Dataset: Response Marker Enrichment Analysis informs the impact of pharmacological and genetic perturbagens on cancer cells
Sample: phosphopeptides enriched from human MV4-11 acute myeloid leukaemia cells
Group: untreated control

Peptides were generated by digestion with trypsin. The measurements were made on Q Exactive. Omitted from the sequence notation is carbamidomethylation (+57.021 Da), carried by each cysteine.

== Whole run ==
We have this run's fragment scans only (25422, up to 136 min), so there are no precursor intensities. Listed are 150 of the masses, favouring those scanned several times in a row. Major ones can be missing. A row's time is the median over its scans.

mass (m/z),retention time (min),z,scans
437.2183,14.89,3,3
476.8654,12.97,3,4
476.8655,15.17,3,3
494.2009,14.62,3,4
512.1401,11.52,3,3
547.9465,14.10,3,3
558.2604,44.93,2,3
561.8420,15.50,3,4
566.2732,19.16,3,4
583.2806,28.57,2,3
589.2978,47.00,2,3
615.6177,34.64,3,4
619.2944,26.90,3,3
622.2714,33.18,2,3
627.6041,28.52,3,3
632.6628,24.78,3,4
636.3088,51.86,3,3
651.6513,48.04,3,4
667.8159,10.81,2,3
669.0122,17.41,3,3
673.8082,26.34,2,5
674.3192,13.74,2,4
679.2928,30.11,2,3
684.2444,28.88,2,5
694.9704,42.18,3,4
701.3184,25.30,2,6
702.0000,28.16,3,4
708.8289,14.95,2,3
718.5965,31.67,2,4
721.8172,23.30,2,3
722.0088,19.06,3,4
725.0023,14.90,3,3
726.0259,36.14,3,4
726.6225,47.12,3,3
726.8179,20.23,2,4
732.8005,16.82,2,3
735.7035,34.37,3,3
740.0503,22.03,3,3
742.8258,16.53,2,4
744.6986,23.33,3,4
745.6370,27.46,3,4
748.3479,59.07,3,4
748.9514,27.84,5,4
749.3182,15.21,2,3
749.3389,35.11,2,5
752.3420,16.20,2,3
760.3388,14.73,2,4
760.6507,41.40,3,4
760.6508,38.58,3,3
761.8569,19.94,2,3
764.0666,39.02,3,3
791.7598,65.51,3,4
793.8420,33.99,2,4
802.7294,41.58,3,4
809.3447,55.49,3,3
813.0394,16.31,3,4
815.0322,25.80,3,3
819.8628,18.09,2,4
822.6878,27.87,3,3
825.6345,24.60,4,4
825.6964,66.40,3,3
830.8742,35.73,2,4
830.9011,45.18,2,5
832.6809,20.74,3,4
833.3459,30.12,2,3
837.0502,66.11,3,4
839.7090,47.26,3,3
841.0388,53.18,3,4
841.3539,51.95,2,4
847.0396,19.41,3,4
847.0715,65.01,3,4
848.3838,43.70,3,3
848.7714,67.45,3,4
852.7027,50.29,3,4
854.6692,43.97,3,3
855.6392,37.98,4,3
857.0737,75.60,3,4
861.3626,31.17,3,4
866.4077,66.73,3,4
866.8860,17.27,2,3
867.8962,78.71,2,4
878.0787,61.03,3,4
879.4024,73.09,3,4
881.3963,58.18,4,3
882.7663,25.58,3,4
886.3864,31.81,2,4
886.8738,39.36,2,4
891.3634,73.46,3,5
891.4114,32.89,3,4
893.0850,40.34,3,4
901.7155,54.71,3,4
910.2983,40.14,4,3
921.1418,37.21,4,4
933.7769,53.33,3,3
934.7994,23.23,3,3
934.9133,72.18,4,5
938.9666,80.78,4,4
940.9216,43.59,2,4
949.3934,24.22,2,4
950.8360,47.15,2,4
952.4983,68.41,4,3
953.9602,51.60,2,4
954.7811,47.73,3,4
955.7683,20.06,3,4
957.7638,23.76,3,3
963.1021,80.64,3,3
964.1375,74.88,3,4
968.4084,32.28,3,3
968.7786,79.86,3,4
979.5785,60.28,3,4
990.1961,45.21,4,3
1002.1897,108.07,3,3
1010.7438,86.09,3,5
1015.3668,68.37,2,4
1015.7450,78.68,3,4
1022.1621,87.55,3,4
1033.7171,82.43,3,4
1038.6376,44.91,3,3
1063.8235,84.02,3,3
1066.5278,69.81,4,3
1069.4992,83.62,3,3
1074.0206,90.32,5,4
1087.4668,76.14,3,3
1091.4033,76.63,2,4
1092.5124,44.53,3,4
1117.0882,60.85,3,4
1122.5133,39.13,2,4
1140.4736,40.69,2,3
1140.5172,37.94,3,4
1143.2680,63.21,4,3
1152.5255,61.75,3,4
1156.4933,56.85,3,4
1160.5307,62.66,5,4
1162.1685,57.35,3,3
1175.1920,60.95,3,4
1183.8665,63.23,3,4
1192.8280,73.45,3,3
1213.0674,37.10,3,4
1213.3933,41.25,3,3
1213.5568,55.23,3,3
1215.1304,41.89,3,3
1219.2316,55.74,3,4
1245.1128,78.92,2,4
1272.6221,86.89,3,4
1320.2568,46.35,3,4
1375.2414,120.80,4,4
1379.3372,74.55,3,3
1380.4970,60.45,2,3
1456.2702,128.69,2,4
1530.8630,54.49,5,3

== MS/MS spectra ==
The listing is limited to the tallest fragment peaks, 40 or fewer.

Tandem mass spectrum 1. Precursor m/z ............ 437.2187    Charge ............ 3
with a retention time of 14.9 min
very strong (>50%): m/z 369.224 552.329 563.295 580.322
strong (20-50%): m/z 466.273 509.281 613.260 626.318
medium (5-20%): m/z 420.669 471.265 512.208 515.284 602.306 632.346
Likeliest peptide: APRPSAPS(ph)PPPR (confidence 90%)
Source protein: LysM and putative peptidoglycan-binding domain-containing protein 2 (LYSMD2, Q8IV50)
Peak identities: y3 = 369.224, y4 = 466.273, b5 = 509.281, a6 = 552.329, b6-NH3 = 563.295, b6 = 580.322, y6-H3PO4 = 632.346

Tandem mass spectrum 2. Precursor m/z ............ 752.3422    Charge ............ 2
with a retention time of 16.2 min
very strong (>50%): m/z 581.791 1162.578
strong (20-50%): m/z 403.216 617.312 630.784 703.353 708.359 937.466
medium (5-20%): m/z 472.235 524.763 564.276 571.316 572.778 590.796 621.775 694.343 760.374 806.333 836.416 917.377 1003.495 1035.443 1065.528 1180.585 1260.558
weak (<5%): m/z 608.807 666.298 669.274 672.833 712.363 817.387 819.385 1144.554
Likeliest peptide: ATAPQTQHVS(ph)PMR (confidence 99%)
Source protein: Elongation factor 1-delta (EEF1D, P29692)
Peak identities: y3 = 403.216, y4-H3PO4 = 472.235, y10-H3PO4(2+) = 581.791, y11-H3PO4(2+) = 617.312, y10-H2O(2+) = 621.775, y10(2+) = 630.784, y11(2+) = 666.298, y5 = 669.274, parent-H3PO4(2+) = 703.353, y6-H3PO4 = 708.359, y6 = 806.333, b8-H2O = 817.387, y7-H3PO4 = 836.416, y7-NH3 = 917.377, y8-H3PO4 = 937.466, b10-H3PO4 = 1003.495, y8 = 1035.443, y9-H3PO4 = 1065.528, y10-H3PO4 = 1162.578, y10 = 1260.558

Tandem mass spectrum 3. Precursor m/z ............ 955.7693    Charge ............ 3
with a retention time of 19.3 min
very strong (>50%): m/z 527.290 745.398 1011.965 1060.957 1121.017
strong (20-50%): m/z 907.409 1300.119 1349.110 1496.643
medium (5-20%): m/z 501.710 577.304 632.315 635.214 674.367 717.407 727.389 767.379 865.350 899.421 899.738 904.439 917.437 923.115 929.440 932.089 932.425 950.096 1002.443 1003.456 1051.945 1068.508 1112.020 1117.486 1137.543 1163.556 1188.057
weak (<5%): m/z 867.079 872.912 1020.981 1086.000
Likeliest peptide: APPQTHLPSGASSGTGSASATHGGGS(ph)PPGTR (confidence 90%)
Source protein: Large proline-rich protein BAG6 (BAG6, P46379)
Peak identities: y10(2+) = 501.710, y5 = 527.290, b6 = 632.315, a7 = 717.407, b7-H2O = 727.389, b7 = 745.398, b17(2+) = 767.379, y9 = 865.350, b20-H2O(2+) = 872.912, y29(3+) = 899.738, y10-H3PO4 = 904.439, parent-H3PO4(3+) = 923.115, y30(3+) = 932.089, y30(3+) isotope = 932.425, parent-NH3(3+) = 950.096, y24-H3PO4(2+) = 1011.965, b23-NH3(2+) = 1020.981, y24-H2O(2+) = 1051.945, y24(2+) = 1060.957, y25-H3PO4(2+) = 1068.508, y25(2+) = 1117.486, b26-H3PO4(2+) = 1121.017, y13-H3PO4 = 1163.556, y29-H3PO4(2+) = 1300.119, y29(2+) = 1349.110

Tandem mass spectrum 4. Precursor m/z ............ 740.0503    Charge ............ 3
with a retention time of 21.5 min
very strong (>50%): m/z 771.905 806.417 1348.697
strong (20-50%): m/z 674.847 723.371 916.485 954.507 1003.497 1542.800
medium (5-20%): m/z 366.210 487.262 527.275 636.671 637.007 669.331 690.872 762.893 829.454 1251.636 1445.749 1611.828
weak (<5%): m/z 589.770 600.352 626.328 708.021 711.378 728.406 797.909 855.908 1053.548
Likeliest peptide: VIPAKS(ph)PPPPTHSTQLGAPSR (confidence 99%)
Source protein: Myocyte-specific enhancer factor 2D (MEF2D, Q14814)
Peak identities: y5 = 487.262, y10(2+) = 527.275, y6 = 600.352, y12(2+) = 626.328, y19(3+) = 669.331, y13(2+) = 674.847, y7-NH3 = 711.378, y14(2+) = 723.371, y7 = 728.406, y15-H2O(2+) = 762.893, y15(2+) = 771.905, y16-H3PO4(2+) = 806.417, y8 = 829.454, y9 = 916.485, y19-H3PO4(2+) = 954.507, y19(2+) = 1003.497, y10 = 1053.548, y12 = 1251.636, y13 = 1348.697, y14 = 1445.749, y15 = 1542.800, y16-H3PO4 = 1611.828

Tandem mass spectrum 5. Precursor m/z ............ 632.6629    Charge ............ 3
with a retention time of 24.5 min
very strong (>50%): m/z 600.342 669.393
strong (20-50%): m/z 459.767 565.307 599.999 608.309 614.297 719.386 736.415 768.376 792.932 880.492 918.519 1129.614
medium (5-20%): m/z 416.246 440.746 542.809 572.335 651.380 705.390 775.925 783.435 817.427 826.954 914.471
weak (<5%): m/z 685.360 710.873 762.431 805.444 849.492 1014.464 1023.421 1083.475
Likeliest peptide: GRPPAEKLS(ph)PNPPNLTK (confidence 99%)
Source protein: SWI/SNF-related matrix-associated actin-dependent regulator of chromatin subfamily A member 4 (SMARCA4, P51532)
Peak identities: b8-H2O(2+) = 416.246, y8(2+) = 440.746, b9-H3PO4(2+) = 459.767, b11-H3PO4(2+) = 565.307, y5 = 572.335, parent-H3PO4(3+) = 599.999, b6 = 608.309, b11(2+) = 614.297, y6-H2O = 651.380, y6 = 669.393, b7-NH3 = 719.386, b7 = 736.415, b14(2+) = 768.376, b15-H3PO4(2+) = 775.925, y7 = 783.435, y15-H3PO4(2+) = 792.932, b8 = 849.492, y8 = 880.492, b9-H3PO4 = 918.519, b11-H3PO4 = 1129.614

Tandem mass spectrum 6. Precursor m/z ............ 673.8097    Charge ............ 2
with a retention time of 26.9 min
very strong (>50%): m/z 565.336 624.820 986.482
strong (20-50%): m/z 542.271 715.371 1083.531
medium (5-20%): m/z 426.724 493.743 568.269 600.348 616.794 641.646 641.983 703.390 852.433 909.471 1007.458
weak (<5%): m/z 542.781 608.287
Likeliest peptide: S(ph)VDIHDSIQPR (confidence 90%)
Source protein: Brefeldin A-inhibited guanine nucleotide-exchange protein 1 (ARFGEF1, Q9Y6D6)
Peak identities: y7(2+) = 426.724, y5 = 600.348, parent-H3PO4(2+) = 624.820, y6 = 715.371, y7 = 852.433

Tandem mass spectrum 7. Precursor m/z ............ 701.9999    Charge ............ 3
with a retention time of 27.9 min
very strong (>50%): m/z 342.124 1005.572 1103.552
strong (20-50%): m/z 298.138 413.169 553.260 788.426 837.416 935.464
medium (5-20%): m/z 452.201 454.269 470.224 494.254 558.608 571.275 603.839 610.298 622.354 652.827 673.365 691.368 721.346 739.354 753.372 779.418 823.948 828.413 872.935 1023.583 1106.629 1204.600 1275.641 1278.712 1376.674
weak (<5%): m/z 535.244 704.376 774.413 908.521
Likeliest peptide: (ac)-SETAPAETATPAPVEKS(ph)PAK (confidence 99%)
Source protein: Histone H1.5 (H1-5, P16401)
Peak identities: internal PAE = 298.138, b4-H2O = 413.169, internal PVEK = 454.269, internal PAETA = 470.224, internal PAETAT = 571.275, y5 = 610.298, internal PAPVEK = 622.354, y14-H3PO4(2+) = 704.376, y14(2+) = 753.372, y16-H3PO4(2+) = 788.426, y17-H3PO4(2+) = 823.948, y16-H2O(2+) = 828.413, y16(2+) = 837.416, y17(2+) = 872.935, y9-H3PO4 = 908.521, y8 = 935.464, y10-H3PO4 = 1005.572, y10 = 1103.552, y11-H3PO4 = 1106.629, y11 = 1204.600, y12 = 1275.641, y13-H3PO4 = 1278.712, y13 = 1376.674

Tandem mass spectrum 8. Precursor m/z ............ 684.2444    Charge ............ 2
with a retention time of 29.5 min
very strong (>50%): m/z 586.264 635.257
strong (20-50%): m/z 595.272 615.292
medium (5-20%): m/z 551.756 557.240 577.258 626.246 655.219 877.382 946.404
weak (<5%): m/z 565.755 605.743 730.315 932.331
Likeliest peptide: S(ph)RS(ph)FDYNYR (confidence 99%)
Source protein: Serine/arginine-rich splicing factor 10 (SRSF10, O75494)
Peak identities: y8-H3PO4(2+) = 551.756, y4 = 615.292, parent-H3PO4(2+) = 635.257, b5-H3PO4 = 655.219, y5 = 730.315, y6 = 877.382, b7-H3PO4 = 932.331, y7-H3PO4 = 946.404

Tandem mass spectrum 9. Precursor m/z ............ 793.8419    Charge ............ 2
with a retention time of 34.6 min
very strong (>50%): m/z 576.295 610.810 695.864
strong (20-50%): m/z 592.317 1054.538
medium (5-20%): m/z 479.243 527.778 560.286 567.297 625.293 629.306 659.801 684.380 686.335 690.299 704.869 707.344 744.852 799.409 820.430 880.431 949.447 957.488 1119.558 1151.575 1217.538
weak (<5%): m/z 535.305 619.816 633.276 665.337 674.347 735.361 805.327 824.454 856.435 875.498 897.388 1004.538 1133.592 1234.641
Likeliest peptide: AVS(ph)PPHLDGPPS(ph)PR (confidence 99%)
Source protein: Protein PML (PML, P29590)
Peak identities: y10-H3PO4(2+) = 527.778, y5-H3PO4 = 535.305, internal PPHLD = 560.286, y11-H3PO4(2+) = 576.295, y6-H3PO4 = 592.317, y11(2+) = 625.293, y5 = 633.276, y12-H3PO4(2+) = 659.801, b7-H3PO4 = 684.380, y6 = 690.299, y7-H3PO4 = 707.344, parent-H3PO4(2+) = 744.852, b8-H3PO4 = 799.409, y7 = 805.327, y8-H3PO4 = 820.430, b9-H3PO4 = 856.435, b8 = 897.388, y9-H3PO4 = 957.488, y10-H3PO4 = 1054.538, b12-H3PO4 = 1217.538

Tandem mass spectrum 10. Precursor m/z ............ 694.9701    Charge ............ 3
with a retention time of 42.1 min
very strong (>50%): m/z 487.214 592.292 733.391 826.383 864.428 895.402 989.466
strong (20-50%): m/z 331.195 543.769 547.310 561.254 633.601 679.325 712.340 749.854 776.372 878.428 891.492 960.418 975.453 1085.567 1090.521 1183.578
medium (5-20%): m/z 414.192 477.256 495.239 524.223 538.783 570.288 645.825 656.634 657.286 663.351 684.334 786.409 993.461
Likeliest peptide: DNTRPGANS(ph)PEMWSEAIK (confidence 99%)
Source protein: ATP-dependent RNA helicase DDX1 (DDX1, Q92499)
Peak identities: y5 = 547.310, b11-H3PO4(2+) = 561.254, b7 = 712.340, y6 = 733.391, y14-H3PO4(2+) = 749.854, b8 = 826.383, y7 = 864.428, y16-H3PO4(2+) = 878.428, b9-H3PO4 = 895.402, y9 = 1090.521

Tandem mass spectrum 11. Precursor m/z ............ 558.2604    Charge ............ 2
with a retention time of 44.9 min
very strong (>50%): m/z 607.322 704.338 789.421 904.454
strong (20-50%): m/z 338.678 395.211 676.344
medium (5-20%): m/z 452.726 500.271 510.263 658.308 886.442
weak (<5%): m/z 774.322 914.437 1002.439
Likeliest peptide: IDIS(ph)PSTFR (confidence 99%)
Source protein: Thyroid hormone receptor-associated protein 3 (THRAP3, Q9Y2W1)
Peak identities: y6-H3PO4(2+) = 338.678, y7-H3PO4(2+) = 395.211, y8-H3PO4(2+) = 452.726, y4 = 510.263, y5 = 607.322, y6-H3PO4 = 676.344, y6 = 774.322, y7-H3PO4 = 789.421, y8-H3PO4 = 904.454, y8 = 1002.439

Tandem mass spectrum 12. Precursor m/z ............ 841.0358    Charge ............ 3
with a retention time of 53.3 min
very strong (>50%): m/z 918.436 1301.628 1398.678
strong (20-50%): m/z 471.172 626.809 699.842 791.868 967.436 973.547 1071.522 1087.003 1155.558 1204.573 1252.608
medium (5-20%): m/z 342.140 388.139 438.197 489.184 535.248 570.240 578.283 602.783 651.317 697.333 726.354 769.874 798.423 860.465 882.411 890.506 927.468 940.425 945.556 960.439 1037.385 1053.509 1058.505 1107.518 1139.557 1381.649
Likeliest peptide: (ac)-SEETVPEAAS(ph)PPPPQGQPYFDR (confidence 90%)
Source protein: Beta-adducin (ADD2, P35612)
Peak identities: b3 = 388.139, b4-H2O = 471.172, b4 = 489.184, b5-H2O = 570.240, y10(2+) = 602.783, y11(2+) = 651.317, y5 = 697.333, y12(2+) = 699.842, y14-H3PO4(2+) = 769.874, y7 = 882.411, y17-H3PO4(2+) = 918.436, y17(2+) = 967.436, y9 = 1107.518, y10 = 1204.573, y11 = 1301.628, y12-NH3 = 1381.649, y12 = 1398.678

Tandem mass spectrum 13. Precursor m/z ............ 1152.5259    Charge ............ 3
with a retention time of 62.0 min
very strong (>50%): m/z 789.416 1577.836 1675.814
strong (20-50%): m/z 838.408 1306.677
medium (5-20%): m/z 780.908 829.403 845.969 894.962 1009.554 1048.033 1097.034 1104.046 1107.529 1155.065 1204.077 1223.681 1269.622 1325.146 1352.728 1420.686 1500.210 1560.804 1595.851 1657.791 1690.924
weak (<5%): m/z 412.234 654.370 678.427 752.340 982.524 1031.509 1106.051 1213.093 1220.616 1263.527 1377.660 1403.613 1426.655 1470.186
Likeliest peptide: VEMGTSSQNDVDMSWIPQETLNQINKAS(ph)PR (confidence 90%)
Source protein: Translocon-associated protein subunit alpha (SSR1, P43307)
Peak identities: y4-H3PO4 = 412.234, y6-H3PO4 = 654.370, y6 = 752.340, y14-H3PO4(2+) = 789.416, y14-H2O(2+) = 829.403, y14(2+) = 838.408, y15-H3PO4(2+) = 845.969, y15(2+) = 894.962, y17-H3PO4(2+) = 982.524, y9-H3PO4 = 1009.554, y17(2+) = 1031.509, y18-H3PO4(2+) = 1048.033, y18(2+) = 1097.034, y9 = 1107.529, y20(2+) = 1204.077, y10 = 1220.616, y11-H3PO4 = 1223.681, b12 = 1263.527, y22-H3PO4(2+) = 1269.622, y12-H3PO4 = 1352.728, y25-H3PO4(2+) = 1420.686, b27-H2O(2+) = 1500.210, y14-H3PO4 = 1577.836, y14-H2O = 1657.791, y14 = 1675.814, y15-H3PO4 = 1690.924

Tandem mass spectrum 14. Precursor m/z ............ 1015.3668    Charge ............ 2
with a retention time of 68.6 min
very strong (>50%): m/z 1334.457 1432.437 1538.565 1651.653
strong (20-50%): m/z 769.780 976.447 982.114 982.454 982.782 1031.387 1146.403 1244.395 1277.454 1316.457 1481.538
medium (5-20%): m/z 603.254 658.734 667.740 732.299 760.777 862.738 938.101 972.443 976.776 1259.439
Likeliest peptide: KEESEES(ph)DDDMGFGLFD (confidence 95%)
Source protein: Large ribosomal subunit protein P2 (RPLP2, P05387) (or a close relative)
Peak identities: b5 = 603.254, b12-H3PO4(2+) = 667.740, b6 = 732.299, b14-H3PO4(2+) = 769.780, b9-H3PO4 = 1031.387, b10-H3PO4 = 1146.403, b10 = 1244.395, b11-H3PO4 = 1277.454, b12-H3PO4 = 1334.457, b12 = 1432.437, b13-H3PO4 = 1481.538, b14-H3PO4 = 1538.565, b15-H3PO4 = 1651.653

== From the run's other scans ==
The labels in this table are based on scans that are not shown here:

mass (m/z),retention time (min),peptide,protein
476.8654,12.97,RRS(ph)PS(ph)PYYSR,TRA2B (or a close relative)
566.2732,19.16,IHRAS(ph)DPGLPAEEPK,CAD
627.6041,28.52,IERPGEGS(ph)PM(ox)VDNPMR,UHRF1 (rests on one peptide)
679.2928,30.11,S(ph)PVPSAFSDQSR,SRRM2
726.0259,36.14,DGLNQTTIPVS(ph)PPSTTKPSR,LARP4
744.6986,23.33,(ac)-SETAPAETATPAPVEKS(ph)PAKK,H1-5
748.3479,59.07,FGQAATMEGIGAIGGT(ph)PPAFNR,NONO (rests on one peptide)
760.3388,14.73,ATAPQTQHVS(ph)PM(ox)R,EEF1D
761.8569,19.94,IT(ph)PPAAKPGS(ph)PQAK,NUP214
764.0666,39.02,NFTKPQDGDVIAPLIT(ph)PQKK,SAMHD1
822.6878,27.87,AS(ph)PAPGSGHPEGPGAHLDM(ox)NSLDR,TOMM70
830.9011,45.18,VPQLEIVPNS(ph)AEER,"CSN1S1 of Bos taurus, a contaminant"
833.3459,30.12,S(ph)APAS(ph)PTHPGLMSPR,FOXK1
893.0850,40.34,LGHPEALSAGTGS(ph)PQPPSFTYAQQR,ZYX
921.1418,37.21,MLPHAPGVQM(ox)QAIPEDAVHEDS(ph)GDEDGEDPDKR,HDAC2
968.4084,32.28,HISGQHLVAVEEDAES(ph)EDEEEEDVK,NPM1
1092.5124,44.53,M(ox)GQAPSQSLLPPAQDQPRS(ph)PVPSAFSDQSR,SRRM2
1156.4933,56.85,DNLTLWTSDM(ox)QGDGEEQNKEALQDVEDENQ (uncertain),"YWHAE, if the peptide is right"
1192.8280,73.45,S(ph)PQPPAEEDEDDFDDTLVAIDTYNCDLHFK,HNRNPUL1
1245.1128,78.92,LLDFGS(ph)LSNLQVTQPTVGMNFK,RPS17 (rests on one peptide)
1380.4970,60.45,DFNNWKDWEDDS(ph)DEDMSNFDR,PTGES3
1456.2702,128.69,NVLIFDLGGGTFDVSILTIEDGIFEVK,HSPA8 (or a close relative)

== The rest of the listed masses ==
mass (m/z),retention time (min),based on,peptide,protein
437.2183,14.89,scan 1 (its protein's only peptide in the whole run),APRPSAPS(ph)PPPR,LYSMD2 (rests on one peptide)
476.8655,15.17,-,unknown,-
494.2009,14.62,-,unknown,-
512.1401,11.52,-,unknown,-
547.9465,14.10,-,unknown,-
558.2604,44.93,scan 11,IDIS(ph)PSTFR,THRAP3
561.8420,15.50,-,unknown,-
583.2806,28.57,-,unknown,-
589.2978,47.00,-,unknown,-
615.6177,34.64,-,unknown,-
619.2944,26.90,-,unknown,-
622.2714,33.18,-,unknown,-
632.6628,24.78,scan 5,GRPPAEKLS(ph)PNPPNLTK,SMARCA4
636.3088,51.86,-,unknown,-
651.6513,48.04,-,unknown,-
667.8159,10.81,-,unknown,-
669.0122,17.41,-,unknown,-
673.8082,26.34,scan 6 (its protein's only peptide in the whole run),S(ph)VDIHDSIQPR,ARFGEF1 (rests on one peptide)
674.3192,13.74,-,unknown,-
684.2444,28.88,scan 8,S(ph)RS(ph)FDYNYR,SRSF10
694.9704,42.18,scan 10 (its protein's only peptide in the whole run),DNTRPGANS(ph)PEMWSEAIK,DDX1 (rests on one peptide)
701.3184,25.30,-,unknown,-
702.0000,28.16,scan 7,(ac)-SETAPAETATPAPVEKS(ph)PAK,H1-5
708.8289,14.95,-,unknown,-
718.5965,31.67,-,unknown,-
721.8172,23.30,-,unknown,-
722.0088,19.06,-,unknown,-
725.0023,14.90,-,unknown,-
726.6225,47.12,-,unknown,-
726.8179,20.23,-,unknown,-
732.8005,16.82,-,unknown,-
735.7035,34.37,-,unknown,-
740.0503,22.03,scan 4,VIPAKS(ph)PPPPTHSTQLGAPSR,MEF2D
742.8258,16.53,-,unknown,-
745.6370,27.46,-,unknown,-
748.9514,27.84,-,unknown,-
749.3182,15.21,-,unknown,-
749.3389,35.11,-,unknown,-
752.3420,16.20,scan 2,ATAPQTQHVS(ph)PMR,EEF1D
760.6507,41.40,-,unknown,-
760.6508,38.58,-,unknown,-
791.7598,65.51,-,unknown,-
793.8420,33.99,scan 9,AVS(ph)PPHLDGPPS(ph)PR,PML
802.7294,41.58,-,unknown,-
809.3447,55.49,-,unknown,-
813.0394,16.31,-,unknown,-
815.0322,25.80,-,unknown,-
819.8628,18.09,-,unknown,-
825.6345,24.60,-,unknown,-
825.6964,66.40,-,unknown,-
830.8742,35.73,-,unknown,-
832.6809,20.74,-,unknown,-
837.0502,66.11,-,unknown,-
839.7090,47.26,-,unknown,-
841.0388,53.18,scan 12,(ac)-SEETVPEAAS(ph)PPPPQGQPYFDR,ADD2
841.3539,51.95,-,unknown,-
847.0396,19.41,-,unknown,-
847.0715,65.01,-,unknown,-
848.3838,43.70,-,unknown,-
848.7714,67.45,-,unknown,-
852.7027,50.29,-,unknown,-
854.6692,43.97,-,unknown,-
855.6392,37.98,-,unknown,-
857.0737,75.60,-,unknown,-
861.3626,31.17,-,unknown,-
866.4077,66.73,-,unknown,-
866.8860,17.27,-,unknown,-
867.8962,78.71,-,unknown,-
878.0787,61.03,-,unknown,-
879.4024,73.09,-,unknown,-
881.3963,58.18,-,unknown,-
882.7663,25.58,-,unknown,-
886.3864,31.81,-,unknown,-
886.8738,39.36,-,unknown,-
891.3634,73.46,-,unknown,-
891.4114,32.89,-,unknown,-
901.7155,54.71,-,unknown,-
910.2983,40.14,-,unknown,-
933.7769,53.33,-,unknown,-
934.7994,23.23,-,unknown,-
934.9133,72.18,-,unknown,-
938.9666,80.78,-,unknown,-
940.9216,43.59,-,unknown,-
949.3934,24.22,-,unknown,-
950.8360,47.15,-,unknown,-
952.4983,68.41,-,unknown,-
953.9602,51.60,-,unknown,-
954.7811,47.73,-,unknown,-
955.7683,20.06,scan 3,APPQTHLPSGASSGTGSASATHGGGS(ph)PPGTR,BAG6
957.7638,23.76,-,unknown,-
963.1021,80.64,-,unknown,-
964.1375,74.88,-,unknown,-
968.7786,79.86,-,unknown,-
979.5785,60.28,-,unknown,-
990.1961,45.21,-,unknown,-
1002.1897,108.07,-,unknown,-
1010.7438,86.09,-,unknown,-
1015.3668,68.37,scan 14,KEESEES(ph)DDDMGFGLFD,RPLP2 (or a close relative)
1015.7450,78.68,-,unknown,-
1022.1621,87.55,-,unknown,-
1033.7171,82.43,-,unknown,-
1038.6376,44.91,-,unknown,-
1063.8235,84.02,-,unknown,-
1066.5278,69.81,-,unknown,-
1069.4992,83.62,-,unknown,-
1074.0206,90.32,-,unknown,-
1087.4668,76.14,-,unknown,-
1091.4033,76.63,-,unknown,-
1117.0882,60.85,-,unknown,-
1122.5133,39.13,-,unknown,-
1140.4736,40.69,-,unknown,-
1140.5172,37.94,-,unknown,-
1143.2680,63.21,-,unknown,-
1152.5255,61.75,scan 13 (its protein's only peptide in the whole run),VEMGTSSQNDVDMSWIPQETLNQINKAS(ph)PR,SSR1 (rests on one peptide)
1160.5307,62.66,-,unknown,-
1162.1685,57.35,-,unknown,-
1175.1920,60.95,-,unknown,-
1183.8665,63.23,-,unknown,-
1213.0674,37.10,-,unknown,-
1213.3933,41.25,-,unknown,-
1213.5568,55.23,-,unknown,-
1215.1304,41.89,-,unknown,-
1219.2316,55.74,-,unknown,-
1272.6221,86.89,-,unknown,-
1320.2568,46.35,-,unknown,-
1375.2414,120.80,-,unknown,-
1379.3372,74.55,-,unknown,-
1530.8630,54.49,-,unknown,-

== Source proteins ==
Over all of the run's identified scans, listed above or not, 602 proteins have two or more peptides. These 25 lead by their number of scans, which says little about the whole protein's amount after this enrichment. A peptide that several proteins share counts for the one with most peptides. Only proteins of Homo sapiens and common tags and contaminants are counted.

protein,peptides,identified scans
"Nucleophosmin (NPM1, P06748)",13,264
"Serine/arginine repetitive matrix protein 2 (SRRM2, Q9UQ35)",37,110
"Eukaryotic translation initiation factor 4E-binding protein 1 (EIF4EBP1, Q13541)",7,63
"Heat shock cognate 71 kDa protein (HSPA8, P11142)",7,58
"Transcription intermediary factor 1-beta (TRIM28, Q13263)",8,50
"Lymphocyte-specific protein 1 (LSP1, P33241)",5,47
"Prostaglandin E synthase 3 (PTGES3, Q15185)",5,44
"Bcl-2-associated transcription factor 1 (BCLAF1, Q9NYF8)",11,33
"Heterogeneous nuclear ribonucleoprotein U (HNRNPU, Q00839)",10,30
"Protein LSM14 homolog A (LSM14A, Q8ND56)",7,30
"Stathmin (STMN1, P16949)",5,30
"Alpha-2-HS-glycoprotein (AHSG, P12763, Bos taurus), a common contaminant",2,29
"La-related protein 1 (LARP1, Q6PKG0)",12,28
"Rho GTPase-activating protein 45 (ARHGAP45, Q92619)",11,27
"Histone deacetylase 1 (HDAC1, Q13547)",2,26
"Heat shock protein HSP 90-beta (HSP90AB1, P08238)",5,25
"CapZ-interacting protein (RCSD1, Q6JBY9)",9,23
"Poly(rC)-binding protein 1 (PCBP1, Q15365)",5,23
"Retinoblastoma-associated protein (RB1, P06400)",8,22
"Serine/arginine repetitive matrix protein 1 (SRRM1, Q8IYB3)",7,22
"Interferon regulatory factor 2-binding protein 2 (IRF2BP2, Q7Z5L9)",6,22
"Histone H1.5 (H1-5, P16401)",3,22
"Protein scribble homolog (SCRIB, Q14160)",9,21
"Histone deacetylase 2 (HDAC2, Q92769)",2,21
"Rho guanine nucleotide exchange factor 2 (ARHGEF2, Q92974)",4,20